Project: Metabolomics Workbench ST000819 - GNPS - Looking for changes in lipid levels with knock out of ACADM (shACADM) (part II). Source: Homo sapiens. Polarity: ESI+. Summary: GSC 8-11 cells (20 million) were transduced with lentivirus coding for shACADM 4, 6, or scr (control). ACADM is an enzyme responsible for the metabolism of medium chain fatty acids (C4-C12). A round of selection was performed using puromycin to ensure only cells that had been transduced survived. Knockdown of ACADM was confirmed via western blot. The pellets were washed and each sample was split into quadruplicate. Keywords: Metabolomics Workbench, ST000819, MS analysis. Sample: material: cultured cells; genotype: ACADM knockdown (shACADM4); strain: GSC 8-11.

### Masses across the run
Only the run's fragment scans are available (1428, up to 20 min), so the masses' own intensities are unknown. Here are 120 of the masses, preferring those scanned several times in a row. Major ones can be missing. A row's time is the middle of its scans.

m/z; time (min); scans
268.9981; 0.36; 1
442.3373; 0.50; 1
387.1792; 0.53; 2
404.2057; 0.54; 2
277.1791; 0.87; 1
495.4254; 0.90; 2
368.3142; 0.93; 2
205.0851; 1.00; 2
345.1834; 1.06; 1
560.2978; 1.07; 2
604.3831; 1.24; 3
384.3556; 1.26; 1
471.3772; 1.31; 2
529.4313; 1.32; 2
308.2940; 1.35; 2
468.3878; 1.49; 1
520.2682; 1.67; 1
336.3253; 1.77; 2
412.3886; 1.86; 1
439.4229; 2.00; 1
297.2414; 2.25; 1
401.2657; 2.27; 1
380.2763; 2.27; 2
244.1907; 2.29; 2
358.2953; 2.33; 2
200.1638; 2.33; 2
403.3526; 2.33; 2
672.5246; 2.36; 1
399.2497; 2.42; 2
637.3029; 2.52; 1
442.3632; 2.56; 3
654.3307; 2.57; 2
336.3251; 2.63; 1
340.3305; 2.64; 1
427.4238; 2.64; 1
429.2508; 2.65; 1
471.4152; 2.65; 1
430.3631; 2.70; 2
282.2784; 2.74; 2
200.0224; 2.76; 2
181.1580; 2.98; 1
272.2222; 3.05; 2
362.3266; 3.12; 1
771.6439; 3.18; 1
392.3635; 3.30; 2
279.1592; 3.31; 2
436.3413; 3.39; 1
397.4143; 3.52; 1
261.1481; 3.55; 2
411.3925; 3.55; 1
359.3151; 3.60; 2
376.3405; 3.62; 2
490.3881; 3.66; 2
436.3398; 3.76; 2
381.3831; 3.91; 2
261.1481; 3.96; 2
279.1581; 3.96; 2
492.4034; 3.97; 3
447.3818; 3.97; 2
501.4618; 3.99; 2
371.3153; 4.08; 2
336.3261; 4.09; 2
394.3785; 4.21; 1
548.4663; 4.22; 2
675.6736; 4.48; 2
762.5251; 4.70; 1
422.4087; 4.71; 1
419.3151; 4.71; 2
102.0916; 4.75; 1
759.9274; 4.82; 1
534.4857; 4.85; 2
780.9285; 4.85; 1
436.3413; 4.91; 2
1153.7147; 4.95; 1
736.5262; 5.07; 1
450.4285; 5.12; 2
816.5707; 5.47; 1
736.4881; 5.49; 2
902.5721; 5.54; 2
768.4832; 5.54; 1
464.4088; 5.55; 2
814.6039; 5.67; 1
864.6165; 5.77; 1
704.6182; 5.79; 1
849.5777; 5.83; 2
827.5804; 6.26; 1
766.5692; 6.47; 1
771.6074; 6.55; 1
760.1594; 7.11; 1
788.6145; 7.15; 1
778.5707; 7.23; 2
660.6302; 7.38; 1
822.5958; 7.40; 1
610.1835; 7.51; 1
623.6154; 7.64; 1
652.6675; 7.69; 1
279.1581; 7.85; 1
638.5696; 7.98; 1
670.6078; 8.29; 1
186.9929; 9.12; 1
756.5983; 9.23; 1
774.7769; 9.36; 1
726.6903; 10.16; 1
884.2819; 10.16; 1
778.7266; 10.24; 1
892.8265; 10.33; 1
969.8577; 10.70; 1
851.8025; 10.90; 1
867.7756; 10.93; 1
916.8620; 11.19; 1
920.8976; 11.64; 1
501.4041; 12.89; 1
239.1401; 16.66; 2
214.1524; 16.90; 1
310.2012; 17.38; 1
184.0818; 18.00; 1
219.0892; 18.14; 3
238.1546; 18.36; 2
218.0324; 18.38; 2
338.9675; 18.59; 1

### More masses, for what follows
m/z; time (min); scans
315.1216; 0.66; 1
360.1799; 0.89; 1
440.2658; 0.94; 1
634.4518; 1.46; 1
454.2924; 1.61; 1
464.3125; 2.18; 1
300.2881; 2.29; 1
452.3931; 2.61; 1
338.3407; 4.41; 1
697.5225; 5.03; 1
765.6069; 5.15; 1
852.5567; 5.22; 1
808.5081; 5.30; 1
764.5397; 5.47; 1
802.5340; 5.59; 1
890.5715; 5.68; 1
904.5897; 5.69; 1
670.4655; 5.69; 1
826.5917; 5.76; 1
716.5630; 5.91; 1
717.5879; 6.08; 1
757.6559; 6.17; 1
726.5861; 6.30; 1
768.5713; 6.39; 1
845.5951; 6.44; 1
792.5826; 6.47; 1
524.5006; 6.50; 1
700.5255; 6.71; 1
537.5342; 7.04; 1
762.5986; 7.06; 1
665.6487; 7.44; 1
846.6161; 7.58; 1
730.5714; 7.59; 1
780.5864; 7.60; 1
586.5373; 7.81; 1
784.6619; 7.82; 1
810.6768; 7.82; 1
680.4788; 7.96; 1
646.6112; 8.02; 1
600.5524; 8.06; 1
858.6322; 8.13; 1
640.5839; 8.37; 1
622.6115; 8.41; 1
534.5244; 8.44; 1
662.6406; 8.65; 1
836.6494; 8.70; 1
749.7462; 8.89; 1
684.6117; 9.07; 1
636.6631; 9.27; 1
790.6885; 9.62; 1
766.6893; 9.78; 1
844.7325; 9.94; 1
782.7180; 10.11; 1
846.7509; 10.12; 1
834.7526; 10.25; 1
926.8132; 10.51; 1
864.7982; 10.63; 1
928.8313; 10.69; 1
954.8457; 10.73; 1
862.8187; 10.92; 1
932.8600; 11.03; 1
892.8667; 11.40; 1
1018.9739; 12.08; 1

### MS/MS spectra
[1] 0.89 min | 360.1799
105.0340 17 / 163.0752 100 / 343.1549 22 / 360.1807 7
Tentatively Di(propylene glycol) dibenzoate, CC(COCC(C)OC(=O)c1ccccc1)OC(=O)c1ccccc1 or a related isomer (C20H22O5, [M+NH4]+).
Chance of each structure for C20H22O5 [M+NH4]+: 40% Di(propylene glycol) dibenzoate, CC(COCC(C)OC(=O)c1ccccc1)OC(=O)c1ccccc1; 8% 3-(3-benzoyloxypropoxy)propyl benzoate, O=C(OCCCOCCCOC(=O)c1ccccc1)c1ccccc1; 4% 2-(2-benzoyloxypropoxy)propyl benzoate, CC(COC(=O)c1ccccc1)OCC(C)OC(=O)c1ccccc1; 3% 2-(1-benzoyloxypropan-2-yloxy)propyl benzoate, CC(COC(=O)c1ccccc1)OC(C)COC(=O)c1ccccc1; 45% something else
Fragment ions: 105.0340 = C7H5O+; 163.0752 = C10H11O2+; 343.1549 = C20H23O5+ (NH3 lost); 360.1807 = C20H26NO5+ (precursor)

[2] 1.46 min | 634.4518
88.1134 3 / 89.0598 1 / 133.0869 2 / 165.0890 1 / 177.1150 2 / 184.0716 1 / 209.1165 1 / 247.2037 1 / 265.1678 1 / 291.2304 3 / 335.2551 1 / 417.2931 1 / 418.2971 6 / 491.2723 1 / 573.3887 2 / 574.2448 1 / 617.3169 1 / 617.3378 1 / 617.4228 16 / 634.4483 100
[M+NH4]+ of C33H60O10; best candidate, uncertain: Nonoxynol-9, CCCCCCCCCc1ccc(OCCOCCOCCOCCOCCOCCOCCOCCOCCO)cc1.
Chance of each structure for C33H60O10 [M+NH4]+: 62% Nonoxynol-9, CCCCCCCCCc1ccc(OCCOCCOCCOCCOCCOCCOCCOCCOCCO)cc1; 7% CCC(C)CCC(CC)c1ccc(OCCOCCOCCOCCOCCOCCOCCOCCOCCO)cc1; 6% CCC(C)CC(C)(CC)c1ccc(OCCOCCOCCOCCOCCOCCOCCOCCOCCO)cc1; 4% CCCCCCC(C)(C)c1ccc(OCCOCCOCCOCCOCCOCCOCCOCCOCCO)cc1; 21% something else
Fragment ions: 209.1165 = C12H17O3+; 247.2037 = C17H27O+; 291.2304 = C19H31O2+; 617.4228 = C33H61O10+ (NH3 lost); 634.4483 = C33H64NO10+ (precursor)

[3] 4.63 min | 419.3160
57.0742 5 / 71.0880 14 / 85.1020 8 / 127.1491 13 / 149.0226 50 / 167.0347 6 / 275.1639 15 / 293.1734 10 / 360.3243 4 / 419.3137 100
[M+H]+ of C26H42O4; probably Diisononyl phthalate, CC(C)CCCCCCOC(=O)c1ccccc1C(=O)OCCCCCCC(C)C or a near isomer.
Chance of each structure for C26H42O4 [M+H]+: 43% Diisononyl phthalate, CC(C)CCCCCCOC(=O)c1ccccc1C(=O)OCCCCCCC(C)C; 8% Bis(3,5,5-trimethylhexyl) phthalate, CC(CCOC(=O)c1ccccc1C(=O)OCCC(C)CC(C)(C)C)CC(C)(C)C; 49% something else
Fragment ions: 85.1020 = C6H13+; 149.0226 = C8H5O3+; 167.0347 = C8H7O4+; 275.1639 = C17H23O3+; 293.1734 = C17H25O4+; 419.3137 = C26H43O4+ (precursor)

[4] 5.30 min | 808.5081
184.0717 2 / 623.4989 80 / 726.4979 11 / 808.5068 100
PS 38:6, C44H74NO10P, [M+H]+; phosphatidylserine by its class-specific fragments.

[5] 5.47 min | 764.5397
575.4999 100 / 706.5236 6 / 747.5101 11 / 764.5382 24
PG 34:2, C40H75O10P, [M+NH4]+; phosphatidylglycerol (or its isomer BMP) by its class-specific fragments.
Fragment ions: 575.4999 = C37H67O4+; 764.5382 = C40H79NO10P+ (precursor)

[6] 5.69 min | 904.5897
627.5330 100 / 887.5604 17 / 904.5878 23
Probably PI 38:4, C47H83O13P, as [M+NH4]+.
Fragment ions: 627.5330 = C41H71O4+; 887.5604 = C47H84O13P+ (NH3 lost); 904.5878 = C47H87NO13P+ (precursor)

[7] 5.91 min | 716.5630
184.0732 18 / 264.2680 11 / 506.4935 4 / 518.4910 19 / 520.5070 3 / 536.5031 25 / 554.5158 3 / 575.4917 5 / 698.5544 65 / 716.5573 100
Tentative: HexCer 34:1;O3 (C40H77NO9, [M+H]+).
Fragment ions: 264.2680 = C18H34N+; 506.4935 = C33H64NO2+; 518.4910 = C34H64NO2+; 536.5031 = C34H66NO3+; 698.5544 = C40H76NO8+ (H2O lost)

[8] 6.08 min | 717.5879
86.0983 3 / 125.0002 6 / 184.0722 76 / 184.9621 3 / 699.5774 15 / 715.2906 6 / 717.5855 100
Level 3: SM 35:1;O2 | C40H81N2O6P | [M+H]+.
Fragment ions: 125.0002 = C2H6O4P+; 184.0722 = C5H15NO4P+; 699.5774 = C40H80N2O5P+ (H2O lost); 717.5855 = C40H82N2O6P+ (precursor)

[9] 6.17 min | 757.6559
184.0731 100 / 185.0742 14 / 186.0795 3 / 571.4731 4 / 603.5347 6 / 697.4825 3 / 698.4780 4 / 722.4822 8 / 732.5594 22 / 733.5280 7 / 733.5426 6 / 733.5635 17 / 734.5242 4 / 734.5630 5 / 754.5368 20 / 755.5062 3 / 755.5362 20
Probably SM 39:0;O2, C44H91N2O6P, as [M+H-H2O]+.
Fragment ions: 184.0731 = C5H15NO4P+

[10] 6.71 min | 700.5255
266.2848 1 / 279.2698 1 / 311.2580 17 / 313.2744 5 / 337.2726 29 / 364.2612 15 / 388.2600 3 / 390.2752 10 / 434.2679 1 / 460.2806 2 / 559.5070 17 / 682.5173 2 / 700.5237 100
Tentatively the lipid PE O-34:3 (C39H74NO7P, [M+H]+).
Fragment ions: 311.2580 = C19H35O3+; 313.2744 = C19H37O3+; 337.2726 = C21H37O3+; 388.2600 = C20H39NO4P+; 390.2752 = C20H41NO4P+; 434.2679 = C21H41NO6P+; 460.2806 = C23H43NO6P+; 559.5070 = C37H67O3+; 682.5173 = C39H73NO6P+ (H2O lost); 700.5237 = C39H75NO7P+ (precursor)

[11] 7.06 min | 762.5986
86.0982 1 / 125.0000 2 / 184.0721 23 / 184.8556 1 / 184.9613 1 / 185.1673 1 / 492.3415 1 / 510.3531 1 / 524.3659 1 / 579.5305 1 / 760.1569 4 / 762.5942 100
Level 3: PC 34:0 | C42H84NO8P | [M+H]+. Only the total of carbons and double bonds is known.
Fragment ions: 125.0000 = C2H6O4P+; 184.0721 = C5H15NO4P+; 510.3531 = C25H53NO7P+; 762.5942 = C42H85NO8P+ (precursor)

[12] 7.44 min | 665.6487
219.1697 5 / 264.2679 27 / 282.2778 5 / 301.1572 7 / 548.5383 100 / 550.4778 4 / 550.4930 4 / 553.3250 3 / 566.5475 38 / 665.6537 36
Probably Cer 42:2;O2, C42H81NO3, as [M+NH4]+.
Fragment ions: 219.1697 = C10H23N2O3+; 264.2679 = C18H34N+; 282.2778 = C18H36NO+; 548.5383 = C36H70NO2+; 566.5475 = C36H72NO3+ (C6H13N lost); 665.6537 = C42H85N2O3+ (precursor)

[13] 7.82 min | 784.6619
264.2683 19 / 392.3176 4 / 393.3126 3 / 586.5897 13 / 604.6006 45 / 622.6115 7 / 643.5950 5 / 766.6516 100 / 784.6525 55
[M+H]+ of C46H89NO8. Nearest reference: HexCer 18:1;O2/22:0; the fit is partial.
Fragment ions: 264.2683 = C18H34N+; 586.5897 = C40H76NO+; 604.6006 = C40H78NO2+; 766.6516 = C46H88NO7+ (H2O lost)

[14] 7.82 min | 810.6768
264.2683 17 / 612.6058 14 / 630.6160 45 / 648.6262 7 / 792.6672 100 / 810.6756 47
Tentatively the lipid HexCer 42:2;O2 (C48H91NO8, [M+H]+).
Fragment ions: 264.2683 = C18H34N+; 612.6058 = C42H78NO+; 630.6160 = C42H80NO2+; 648.6262 = C42H82NO3+; 792.6672 = C48H90NO7+ (H2O lost); 810.6756 = C48H92NO8+ (precursor)

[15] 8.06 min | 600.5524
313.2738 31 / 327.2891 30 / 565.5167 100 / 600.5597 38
[M+NH4]+ of DG 16:0_17:0, C36H70O5 (rule-based lipid annotation).
Fragment ions: 313.2738 = C19H37O3+; 327.2891 = C20H39O3+; 565.5167 = C36H69O4+ (H2O + NH3 lost); 600.5597 = C36H74NO5+ (precursor)

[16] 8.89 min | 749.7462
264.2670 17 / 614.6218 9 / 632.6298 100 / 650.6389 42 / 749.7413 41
Lipid Cer 48:2;O2 (C48H93NO3, [M+NH4]+); chains and positions are not fixed.
Fragment ions: 264.2670 = C18H34N+; 632.6298 = C42H82NO2+; 749.7413 = C48H97N2O3+ (precursor)

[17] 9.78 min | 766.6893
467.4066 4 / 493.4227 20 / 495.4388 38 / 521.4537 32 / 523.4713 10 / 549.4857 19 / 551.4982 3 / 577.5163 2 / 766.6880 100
[M+NH4]+ of TG 44:1, C47H88O6 (rule-based lipid annotation). Only the total of carbons and double bonds is known.
Fragment ions: 467.4066 = C29H55O4+; 493.4227 = C31H57O4+; 495.4388 = C31H59O4+; 521.4537 = C33H61O4+; 523.4713 = C33H63O4+; 549.4857 = C35H65O4+; 577.5163 = C37H69O4+; 766.6880 = C47H92NO6+ (precursor)

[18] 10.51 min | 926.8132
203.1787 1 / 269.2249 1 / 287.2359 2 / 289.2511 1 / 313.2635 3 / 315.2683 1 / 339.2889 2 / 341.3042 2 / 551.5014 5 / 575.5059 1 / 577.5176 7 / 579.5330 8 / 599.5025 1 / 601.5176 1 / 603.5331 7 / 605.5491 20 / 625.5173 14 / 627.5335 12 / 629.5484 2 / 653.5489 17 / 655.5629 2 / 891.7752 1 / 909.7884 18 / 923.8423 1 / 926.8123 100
Lipid: TG 56:5 (C59H104O6, [M+NH4]+).
Fragment ions: 203.1787 = C15H23+; 269.2249 = C20H29+; 287.2359 = C20H31O+; 315.2683 = C22H35O+; 339.2889 = C21H39O3+; 341.3042 = C21H41O3+; 551.5014 = C35H67O4+; 575.5059 = C37H67O4+; 577.5176 = C37H69O4+; 579.5330 = C37H71O4+; 599.5025 = C39H67O4+; 601.5176 = C39H69O4+; 603.5331 = C39H71O4+; 605.5491 = C39H73O4+; 625.5173 = C41H69O4+; 627.5335 = C41H71O4+; 629.5484 = C41H73O4+; 653.5489 = C43H73O4+; 655.5629 = C43H75O4+; 891.7752 = C59H103O5+ (H2O + NH3 lost); 909.7884 = C59H105O6+ (NH3 lost); 926.8123 = C59H108NO6+ (precursor)

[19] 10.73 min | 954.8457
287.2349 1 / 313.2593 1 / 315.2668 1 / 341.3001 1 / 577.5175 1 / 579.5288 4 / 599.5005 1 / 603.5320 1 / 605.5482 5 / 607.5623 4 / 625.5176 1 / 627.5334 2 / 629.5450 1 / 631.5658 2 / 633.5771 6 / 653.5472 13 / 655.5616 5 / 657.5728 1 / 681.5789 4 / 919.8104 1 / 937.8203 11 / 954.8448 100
[M+NH4]+ of TG 58:5, C61H108O6 (rule-based lipid annotation). Sum composition; the individual chains are not resolved.
Fragment ions: 287.2349 = C20H31O+; 315.2668 = C22H35O+; 577.5175 = C37H69O4+; 599.5005 = C39H67O4+; 603.5320 = C39H71O4+; 605.5482 = C39H73O4+; 607.5623 = C39H75O4+; 625.5176 = C41H69O4+; 627.5334 = C41H71O4+; 631.5658 = C41H75O4+; 633.5771 = C41H77O4+; 653.5472 = C43H73O4+; 655.5616 = C43H75O4+; 681.5789 = C45H77O4+; 919.8104 = C61H107O5+ (H2O + NH3 lost); 937.8203 = C61H109O6+ (NH3 lost); 954.8448 = C61H112NO6+ (precursor)

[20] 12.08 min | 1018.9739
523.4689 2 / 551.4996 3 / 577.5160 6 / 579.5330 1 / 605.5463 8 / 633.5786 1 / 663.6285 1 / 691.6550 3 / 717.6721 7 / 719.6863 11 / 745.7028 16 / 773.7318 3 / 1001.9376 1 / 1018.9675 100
[M+NH4]+ of TG 62:1, C65H124O6 (rule-based lipid annotation).
Fragment ions: 577.5160 = C37H69O4+; 579.5330 = C37H71O4+; 605.5463 = C39H73O4+; 633.5786 = C41H77O4+; 691.6550 = C45H87O4+; 717.6721 = C47H89O4+; 719.6863 = C47H91O4+; 745.7028 = C49H93O4+; 773.7318 = C51H97O4+; 1018.9675 = C65H128NO6+ (precursor)

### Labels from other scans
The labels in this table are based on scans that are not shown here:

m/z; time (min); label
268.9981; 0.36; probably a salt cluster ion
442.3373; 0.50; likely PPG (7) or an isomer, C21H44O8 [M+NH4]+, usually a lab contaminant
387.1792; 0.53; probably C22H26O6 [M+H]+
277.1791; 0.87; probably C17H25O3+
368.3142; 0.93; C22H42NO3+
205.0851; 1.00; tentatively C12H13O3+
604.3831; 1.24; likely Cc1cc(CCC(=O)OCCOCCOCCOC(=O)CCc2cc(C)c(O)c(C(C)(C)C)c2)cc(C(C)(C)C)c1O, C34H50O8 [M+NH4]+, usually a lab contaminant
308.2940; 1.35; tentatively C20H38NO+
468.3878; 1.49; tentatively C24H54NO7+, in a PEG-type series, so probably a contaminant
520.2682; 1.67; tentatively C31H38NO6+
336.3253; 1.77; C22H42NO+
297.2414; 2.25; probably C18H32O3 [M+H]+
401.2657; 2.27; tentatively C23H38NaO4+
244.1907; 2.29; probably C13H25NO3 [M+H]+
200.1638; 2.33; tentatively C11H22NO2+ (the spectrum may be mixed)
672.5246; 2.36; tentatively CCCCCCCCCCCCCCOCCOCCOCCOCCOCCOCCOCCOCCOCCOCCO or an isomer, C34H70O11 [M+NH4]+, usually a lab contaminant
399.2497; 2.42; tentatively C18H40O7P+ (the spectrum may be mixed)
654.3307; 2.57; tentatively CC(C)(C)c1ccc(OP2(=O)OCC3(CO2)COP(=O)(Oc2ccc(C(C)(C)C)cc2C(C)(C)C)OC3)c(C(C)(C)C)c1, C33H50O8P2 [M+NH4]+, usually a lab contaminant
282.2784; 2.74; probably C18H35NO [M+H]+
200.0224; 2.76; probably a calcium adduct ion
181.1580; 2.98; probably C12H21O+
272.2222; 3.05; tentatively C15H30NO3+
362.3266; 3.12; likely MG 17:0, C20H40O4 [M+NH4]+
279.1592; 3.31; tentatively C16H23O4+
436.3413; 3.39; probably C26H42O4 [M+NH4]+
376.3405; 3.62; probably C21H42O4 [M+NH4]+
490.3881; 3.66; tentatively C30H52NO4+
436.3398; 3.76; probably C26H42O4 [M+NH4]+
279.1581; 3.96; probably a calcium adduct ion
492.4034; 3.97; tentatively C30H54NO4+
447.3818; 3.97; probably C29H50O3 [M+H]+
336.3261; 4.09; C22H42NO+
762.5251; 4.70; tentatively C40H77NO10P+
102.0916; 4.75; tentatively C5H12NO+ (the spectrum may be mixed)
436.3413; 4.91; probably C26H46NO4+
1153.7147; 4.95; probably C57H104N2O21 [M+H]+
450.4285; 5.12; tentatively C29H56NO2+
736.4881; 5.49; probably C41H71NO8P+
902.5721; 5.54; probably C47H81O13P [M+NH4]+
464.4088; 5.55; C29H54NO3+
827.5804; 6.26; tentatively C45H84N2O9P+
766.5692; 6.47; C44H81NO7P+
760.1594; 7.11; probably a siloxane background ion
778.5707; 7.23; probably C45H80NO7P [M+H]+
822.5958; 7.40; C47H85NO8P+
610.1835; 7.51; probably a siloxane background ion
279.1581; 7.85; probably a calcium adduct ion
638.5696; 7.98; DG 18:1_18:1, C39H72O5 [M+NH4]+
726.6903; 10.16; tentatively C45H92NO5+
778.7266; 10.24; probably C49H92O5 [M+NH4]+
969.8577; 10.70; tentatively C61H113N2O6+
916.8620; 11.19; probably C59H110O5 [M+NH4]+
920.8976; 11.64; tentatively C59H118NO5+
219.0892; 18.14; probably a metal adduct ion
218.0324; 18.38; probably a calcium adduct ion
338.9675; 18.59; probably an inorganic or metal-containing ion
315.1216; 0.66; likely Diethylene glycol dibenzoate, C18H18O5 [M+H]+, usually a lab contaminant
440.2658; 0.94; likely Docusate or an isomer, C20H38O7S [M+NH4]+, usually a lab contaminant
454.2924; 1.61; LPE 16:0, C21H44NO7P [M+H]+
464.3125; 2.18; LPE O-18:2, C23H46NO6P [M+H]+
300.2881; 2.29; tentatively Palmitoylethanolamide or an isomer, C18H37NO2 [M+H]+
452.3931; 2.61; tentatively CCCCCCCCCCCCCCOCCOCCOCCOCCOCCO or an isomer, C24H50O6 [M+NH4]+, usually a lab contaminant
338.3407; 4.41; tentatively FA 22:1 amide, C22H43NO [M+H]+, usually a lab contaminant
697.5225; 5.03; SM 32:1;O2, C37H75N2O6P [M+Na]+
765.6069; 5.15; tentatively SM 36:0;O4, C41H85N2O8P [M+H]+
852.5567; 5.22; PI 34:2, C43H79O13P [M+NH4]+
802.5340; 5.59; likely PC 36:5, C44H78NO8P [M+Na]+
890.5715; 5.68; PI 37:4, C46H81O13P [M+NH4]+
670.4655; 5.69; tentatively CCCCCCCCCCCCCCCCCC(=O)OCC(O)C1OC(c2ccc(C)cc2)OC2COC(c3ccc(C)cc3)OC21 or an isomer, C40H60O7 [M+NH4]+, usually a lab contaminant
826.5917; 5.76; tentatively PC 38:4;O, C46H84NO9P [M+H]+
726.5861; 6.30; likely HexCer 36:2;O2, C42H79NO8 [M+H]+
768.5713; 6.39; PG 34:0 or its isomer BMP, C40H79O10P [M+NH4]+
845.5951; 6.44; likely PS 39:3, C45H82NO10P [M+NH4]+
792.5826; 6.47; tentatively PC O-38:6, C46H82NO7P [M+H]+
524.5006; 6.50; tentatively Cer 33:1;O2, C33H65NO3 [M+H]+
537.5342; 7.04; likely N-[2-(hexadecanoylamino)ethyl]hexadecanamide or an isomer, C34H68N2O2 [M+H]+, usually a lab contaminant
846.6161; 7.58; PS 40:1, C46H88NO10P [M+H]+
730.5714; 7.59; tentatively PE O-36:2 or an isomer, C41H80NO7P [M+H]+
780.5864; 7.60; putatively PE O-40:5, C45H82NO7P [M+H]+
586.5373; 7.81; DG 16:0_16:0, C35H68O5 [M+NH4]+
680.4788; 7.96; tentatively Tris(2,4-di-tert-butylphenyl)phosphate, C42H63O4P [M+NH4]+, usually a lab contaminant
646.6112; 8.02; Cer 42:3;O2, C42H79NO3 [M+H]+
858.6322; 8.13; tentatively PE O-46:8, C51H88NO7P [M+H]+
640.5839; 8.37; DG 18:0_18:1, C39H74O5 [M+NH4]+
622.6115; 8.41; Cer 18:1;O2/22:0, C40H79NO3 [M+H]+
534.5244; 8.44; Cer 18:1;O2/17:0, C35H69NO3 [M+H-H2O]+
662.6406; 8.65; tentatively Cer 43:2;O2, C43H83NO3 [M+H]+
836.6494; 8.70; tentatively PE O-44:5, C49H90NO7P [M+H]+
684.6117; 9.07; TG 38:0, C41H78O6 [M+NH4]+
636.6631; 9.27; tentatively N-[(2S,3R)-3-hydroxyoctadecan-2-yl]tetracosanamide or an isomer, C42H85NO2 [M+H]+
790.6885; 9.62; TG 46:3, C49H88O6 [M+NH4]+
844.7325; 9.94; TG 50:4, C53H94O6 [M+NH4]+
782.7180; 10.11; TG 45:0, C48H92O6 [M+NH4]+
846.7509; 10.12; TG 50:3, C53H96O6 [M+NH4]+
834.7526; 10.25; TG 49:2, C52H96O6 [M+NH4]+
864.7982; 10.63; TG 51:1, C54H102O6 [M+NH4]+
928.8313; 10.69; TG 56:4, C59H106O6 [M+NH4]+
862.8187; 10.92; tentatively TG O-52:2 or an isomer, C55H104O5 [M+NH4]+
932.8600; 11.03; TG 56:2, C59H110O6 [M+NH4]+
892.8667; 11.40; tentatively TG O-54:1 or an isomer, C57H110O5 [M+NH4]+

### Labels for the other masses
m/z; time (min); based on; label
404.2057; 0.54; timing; probably [M+NH4]+ of the molecule that gives 387.1792 (C22H26O6)
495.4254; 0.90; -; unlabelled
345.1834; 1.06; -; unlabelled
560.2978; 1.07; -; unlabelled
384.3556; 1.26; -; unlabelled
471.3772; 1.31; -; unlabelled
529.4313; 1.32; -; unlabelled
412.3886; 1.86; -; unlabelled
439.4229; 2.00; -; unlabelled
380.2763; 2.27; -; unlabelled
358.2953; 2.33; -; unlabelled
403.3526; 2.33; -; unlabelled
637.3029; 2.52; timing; probably [M+H]+ of the molecule that gives 654.3307 (C33H50O8P2), usually a lab contaminant
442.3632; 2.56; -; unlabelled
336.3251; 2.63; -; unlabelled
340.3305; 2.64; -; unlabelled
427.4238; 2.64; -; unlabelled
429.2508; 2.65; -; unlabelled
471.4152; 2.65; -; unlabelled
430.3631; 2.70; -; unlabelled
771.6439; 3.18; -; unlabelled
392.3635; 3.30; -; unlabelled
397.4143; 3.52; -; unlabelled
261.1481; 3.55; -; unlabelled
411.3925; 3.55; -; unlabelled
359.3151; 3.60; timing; probably [M+H]+ of the molecule that gives 376.3405 (C21H42O4)
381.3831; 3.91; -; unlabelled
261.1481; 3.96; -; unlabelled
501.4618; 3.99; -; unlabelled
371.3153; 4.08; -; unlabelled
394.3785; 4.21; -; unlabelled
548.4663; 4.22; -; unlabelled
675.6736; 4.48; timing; probably [2M+H]+ of the molecule that gives 338.3407 (tentatively FA 22:1 amide), usually a lab contaminant
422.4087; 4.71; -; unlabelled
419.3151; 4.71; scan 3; likely Diisononyl phthalate or an isomer, C26H42O4 [M+H]+, usually a lab contaminant
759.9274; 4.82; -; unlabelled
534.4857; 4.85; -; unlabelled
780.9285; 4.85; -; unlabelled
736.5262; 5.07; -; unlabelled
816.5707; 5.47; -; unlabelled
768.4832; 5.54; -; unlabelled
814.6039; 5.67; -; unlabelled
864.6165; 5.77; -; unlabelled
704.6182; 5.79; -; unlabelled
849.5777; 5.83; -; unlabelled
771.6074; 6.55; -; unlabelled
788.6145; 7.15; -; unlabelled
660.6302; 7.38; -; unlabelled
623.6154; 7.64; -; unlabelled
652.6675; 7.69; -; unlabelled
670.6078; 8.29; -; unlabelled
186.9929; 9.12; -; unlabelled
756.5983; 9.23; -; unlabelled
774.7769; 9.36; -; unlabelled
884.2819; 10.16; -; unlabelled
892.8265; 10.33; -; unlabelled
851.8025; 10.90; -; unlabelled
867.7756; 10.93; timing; probably [M+Na]+ of the molecule that gives 862.8187 (tentatively TG O-52:2 or an isomer)
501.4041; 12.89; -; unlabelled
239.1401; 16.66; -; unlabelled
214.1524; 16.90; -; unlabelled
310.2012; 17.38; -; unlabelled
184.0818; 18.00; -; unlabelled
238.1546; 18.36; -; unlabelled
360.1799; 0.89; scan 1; tentatively Di(propylene glycol) dibenzoate or an isomer, C20H22O5 [M+NH4]+, usually a lab contaminant
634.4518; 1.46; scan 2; tentatively Nonoxynol-9, C33H60O10 [M+NH4]+, usually a lab contaminant
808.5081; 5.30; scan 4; PS 38:6, C44H74NO10P [M+H]+
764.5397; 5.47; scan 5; PG 34:2 or its isomer BMP, C40H75O10P [M+NH4]+
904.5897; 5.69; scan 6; likely PI 38:4, C47H83O13P [M+NH4]+
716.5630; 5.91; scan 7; tentatively HexCer 34:1;O3 or an isomer, C40H77NO9 [M+H]+
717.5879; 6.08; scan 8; SM 35:1;O2, C40H81N2O6P [M+H]+
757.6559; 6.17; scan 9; likely SM 39:0;O2, C44H91N2O6P [M+H-H2O]+
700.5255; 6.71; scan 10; tentatively PE O-34:3, C39H74NO7P [M+H]+
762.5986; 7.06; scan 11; PC 34:0, C42H84NO8P [M+H]+
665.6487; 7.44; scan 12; likely Cer 42:2;O2, C42H81NO3 [M+NH4]+
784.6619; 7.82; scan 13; tentatively HexCer 18:1;O2/22:0 or an isomer, C46H89NO8 [M+H]+
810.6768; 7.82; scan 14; tentatively HexCer 42:2;O2, C48H91NO8 [M+H]+
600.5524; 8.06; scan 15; DG 16:0_17:0, C36H70O5 [M+NH4]+
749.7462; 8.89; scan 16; Cer 48:2;O2, C48H93NO3 [M+NH4]+
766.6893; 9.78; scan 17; TG 44:1, C47H88O6 [M+NH4]+
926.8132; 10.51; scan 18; TG 56:5, C59H104O6 [M+NH4]+
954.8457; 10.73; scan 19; TG 58:5, C61H108O6 [M+NH4]+
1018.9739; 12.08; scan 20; TG 62:1, C65H124O6 [M+NH4]+

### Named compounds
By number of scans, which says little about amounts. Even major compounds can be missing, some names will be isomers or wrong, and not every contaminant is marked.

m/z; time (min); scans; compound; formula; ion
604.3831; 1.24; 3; likely Cc1cc(CCC(=O)OCCOCCOCCOC(=O)CCc2cc(C)c(O)c(C(C)(C)C)c2)cc(C(C)(C)C)c1O, usually a lab contaminant; C34H50O8; [M+NH4]+
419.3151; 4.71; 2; likely Diisononyl phthalate or an isomer, usually a lab contaminant; C26H42O4; [M+H]+
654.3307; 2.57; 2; tentatively CC(C)(C)c1ccc(OP2(=O)OCC3(CO2)COP(=O)(Oc2ccc(C(C)(C)C)cc2C(C)(C)C)OC3)c(C(C)(C)C)c1, usually a lab contaminant; C33H50O8P2; [M+NH4]+
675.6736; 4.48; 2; tentatively FA 22:1 amide, usually a lab contaminant; C22H43NO; probably [2M+H]+
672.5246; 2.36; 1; tentatively CCCCCCCCCCCCCCOCCOCCOCCOCCOCCOCCOCCOCCOCCOCCO or an isomer, usually a lab contaminant; C34H70O11; [M+NH4]+
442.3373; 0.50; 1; likely PPG (7) or an isomer, usually a lab contaminant; C21H44O8; [M+NH4]+
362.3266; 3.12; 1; likely MG 17:0; C20H40O4; [M+NH4]+
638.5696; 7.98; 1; DG 18:1_18:1; C39H72O5; [M+NH4]+
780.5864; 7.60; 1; putatively PE O-40:5; C45H82NO7P; [M+H]+
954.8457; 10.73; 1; TG 58:5; C61H108O6; [M+NH4]+
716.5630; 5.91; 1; tentatively HexCer 34:1;O3 or an isomer; C40H77NO9; [M+H]+
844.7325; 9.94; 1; TG 50:4; C53H94O6; [M+NH4]+
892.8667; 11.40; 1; tentatively TG O-54:1 or an isomer; C57H110O5; [M+NH4]+
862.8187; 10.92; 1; tentatively TG O-52:2 or an isomer; C55H104O5; [M+NH4]+
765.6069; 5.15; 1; tentatively SM 36:0;O4; C41H85N2O8P; [M+H]+
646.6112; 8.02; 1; Cer 42:3;O2; C42H79NO3; [M+H]+
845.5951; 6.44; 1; likely PS 39:3; C45H82NO10P; [M+NH4]+
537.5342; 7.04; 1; likely N-[2-(hexadecanoylamino)ethyl]hexadecanamide or an isomer, usually a lab contaminant; C34H68N2O2; [M+H]+
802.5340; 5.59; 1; likely PC 36:5; C44H78NO8P; [M+Na]+
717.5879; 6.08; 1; SM 35:1;O2; C40H81N2O6P; [M+H]+
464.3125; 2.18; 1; LPE O-18:2; C23H46NO6P; [M+H]+
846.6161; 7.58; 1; PS 40:1; C46H88NO10P; [M+H]+
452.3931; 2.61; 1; tentatively CCCCCCCCCCCCCCOCCOCCOCCOCCOCCO or an isomer, usually a lab contaminant; C24H50O6; [M+NH4]+
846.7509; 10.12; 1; TG 50:3; C53H96O6; [M+NH4]+
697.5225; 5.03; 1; SM 32:1;O2; C37H75N2O6P; [M+Na]+
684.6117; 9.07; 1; TG 38:0; C41H78O6; [M+NH4]+
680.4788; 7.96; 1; tentatively Tris(2,4-di-tert-butylphenyl)phosphate, usually a lab contaminant; C42H63O4P; [M+NH4]+
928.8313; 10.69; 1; TG 56:4; C59H106O6; [M+NH4]+
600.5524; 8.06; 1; DG 16:0_17:0; C36H70O5; [M+NH4]+
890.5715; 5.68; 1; PI 37:4; C46H81O13P; [M+NH4]+
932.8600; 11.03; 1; TG 56:2; C59H110O6; [M+NH4]+
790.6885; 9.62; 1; TG 46:3; C49H88O6; [M+NH4]+
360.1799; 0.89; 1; tentatively Di(propylene glycol) dibenzoate or an isomer, usually a lab contaminant; C20H22O5; [M+NH4]+
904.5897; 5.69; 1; likely PI 38:4; C47H83O13P; [M+NH4]+
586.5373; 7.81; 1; DG 16:0_16:0; C35H68O5; [M+NH4]+
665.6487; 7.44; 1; likely Cer 42:2;O2; C42H81NO3; [M+NH4]+
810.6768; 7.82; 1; tentatively HexCer 42:2;O2; C48H91NO8; [M+H]+
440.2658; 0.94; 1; likely Docusate or an isomer, usually a lab contaminant; C20H38O7S; [M+NH4]+
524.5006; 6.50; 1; tentatively Cer 33:1;O2; C33H65NO3; [M+H]+
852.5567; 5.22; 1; PI 34:2; C43H79O13P; [M+NH4]+
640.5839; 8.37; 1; DG 18:0_18:1; C39H74O5; [M+NH4]+
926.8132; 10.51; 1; TG 56:5; C59H104O6; [M+NH4]+
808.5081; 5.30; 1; PS 38:6; C44H74NO10P; [M+H]+
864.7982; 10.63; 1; TG 51:1; C54H102O6; [M+NH4]+
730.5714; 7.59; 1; tentatively PE O-36:2 or an isomer; C41H80NO7P; [M+H]+
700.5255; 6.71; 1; tentatively PE O-34:3; C39H74NO7P; [M+H]+
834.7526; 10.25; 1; TG 49:2; C52H96O6; [M+NH4]+
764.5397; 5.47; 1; PG 34:2 or its isomer BMP; C40H75O10P; [M+NH4]+
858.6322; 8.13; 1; tentatively PE O-46:8; C51H88NO7P; [M+H]+
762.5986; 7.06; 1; PC 34:0; C42H84NO8P; [M+H]+
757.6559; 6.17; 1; likely SM 39:0;O2; C44H91N2O6P; [M+H-H2O]+
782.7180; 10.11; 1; TG 45:0; C48H92O6; [M+NH4]+
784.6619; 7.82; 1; tentatively HexCer 18:1;O2/22:0 or an isomer; C46H89NO8; [M+H]+
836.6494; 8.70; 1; tentatively PE O-44:5; C49H90NO7P; [M+H]+
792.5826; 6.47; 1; tentatively PC O-38:6; C46H82NO7P; [M+H]+
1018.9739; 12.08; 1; TG 62:1; C65H124O6; [M+NH4]+
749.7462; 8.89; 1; Cer 48:2;O2; C48H93NO3; [M+NH4]+
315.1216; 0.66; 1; likely Diethylene glycol dibenzoate, usually a lab contaminant; C18H18O5; [M+H]+
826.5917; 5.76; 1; tentatively PC 38:4;O; C46H84NO9P; [M+H]+
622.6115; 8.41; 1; Cer 18:1;O2/22:0; C40H79NO3; [M+H]+
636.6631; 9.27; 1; tentatively N-[(2S,3R)-3-hydroxyoctadecan-2-yl]tetracosanamide or an isomer; C42H85NO2; [M+H]+
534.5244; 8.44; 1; Cer 18:1;O2/17:0; C35H69NO3; [M+H-H2O]+
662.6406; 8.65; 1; tentatively Cer 43:2;O2; C43H83NO3; [M+H]+
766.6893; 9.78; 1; TG 44:1; C47H88O6; [M+NH4]+
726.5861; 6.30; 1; likely HexCer 36:2;O2; C42H79NO8; [M+H]+
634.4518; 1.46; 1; tentatively Nonoxynol-9, usually a lab contaminant; C33H60O10; [M+NH4]+
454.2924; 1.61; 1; LPE 16:0; C21H44NO7P; [M+H]+
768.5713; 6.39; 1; PG 34:0 or its isomer BMP; C40H79O10P; [M+NH4]+
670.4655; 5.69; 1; tentatively CCCCCCCCCCCCCCCCCC(=O)OCC(O)C1OC(c2ccc(C)cc2)OC2COC(c3ccc(C)cc3)OC21 or an isomer, usually a lab contaminant; C40H60O7; [M+NH4]+
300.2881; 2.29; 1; tentatively Palmitoylethanolamide or an isomer; C18H37NO2; [M+H]+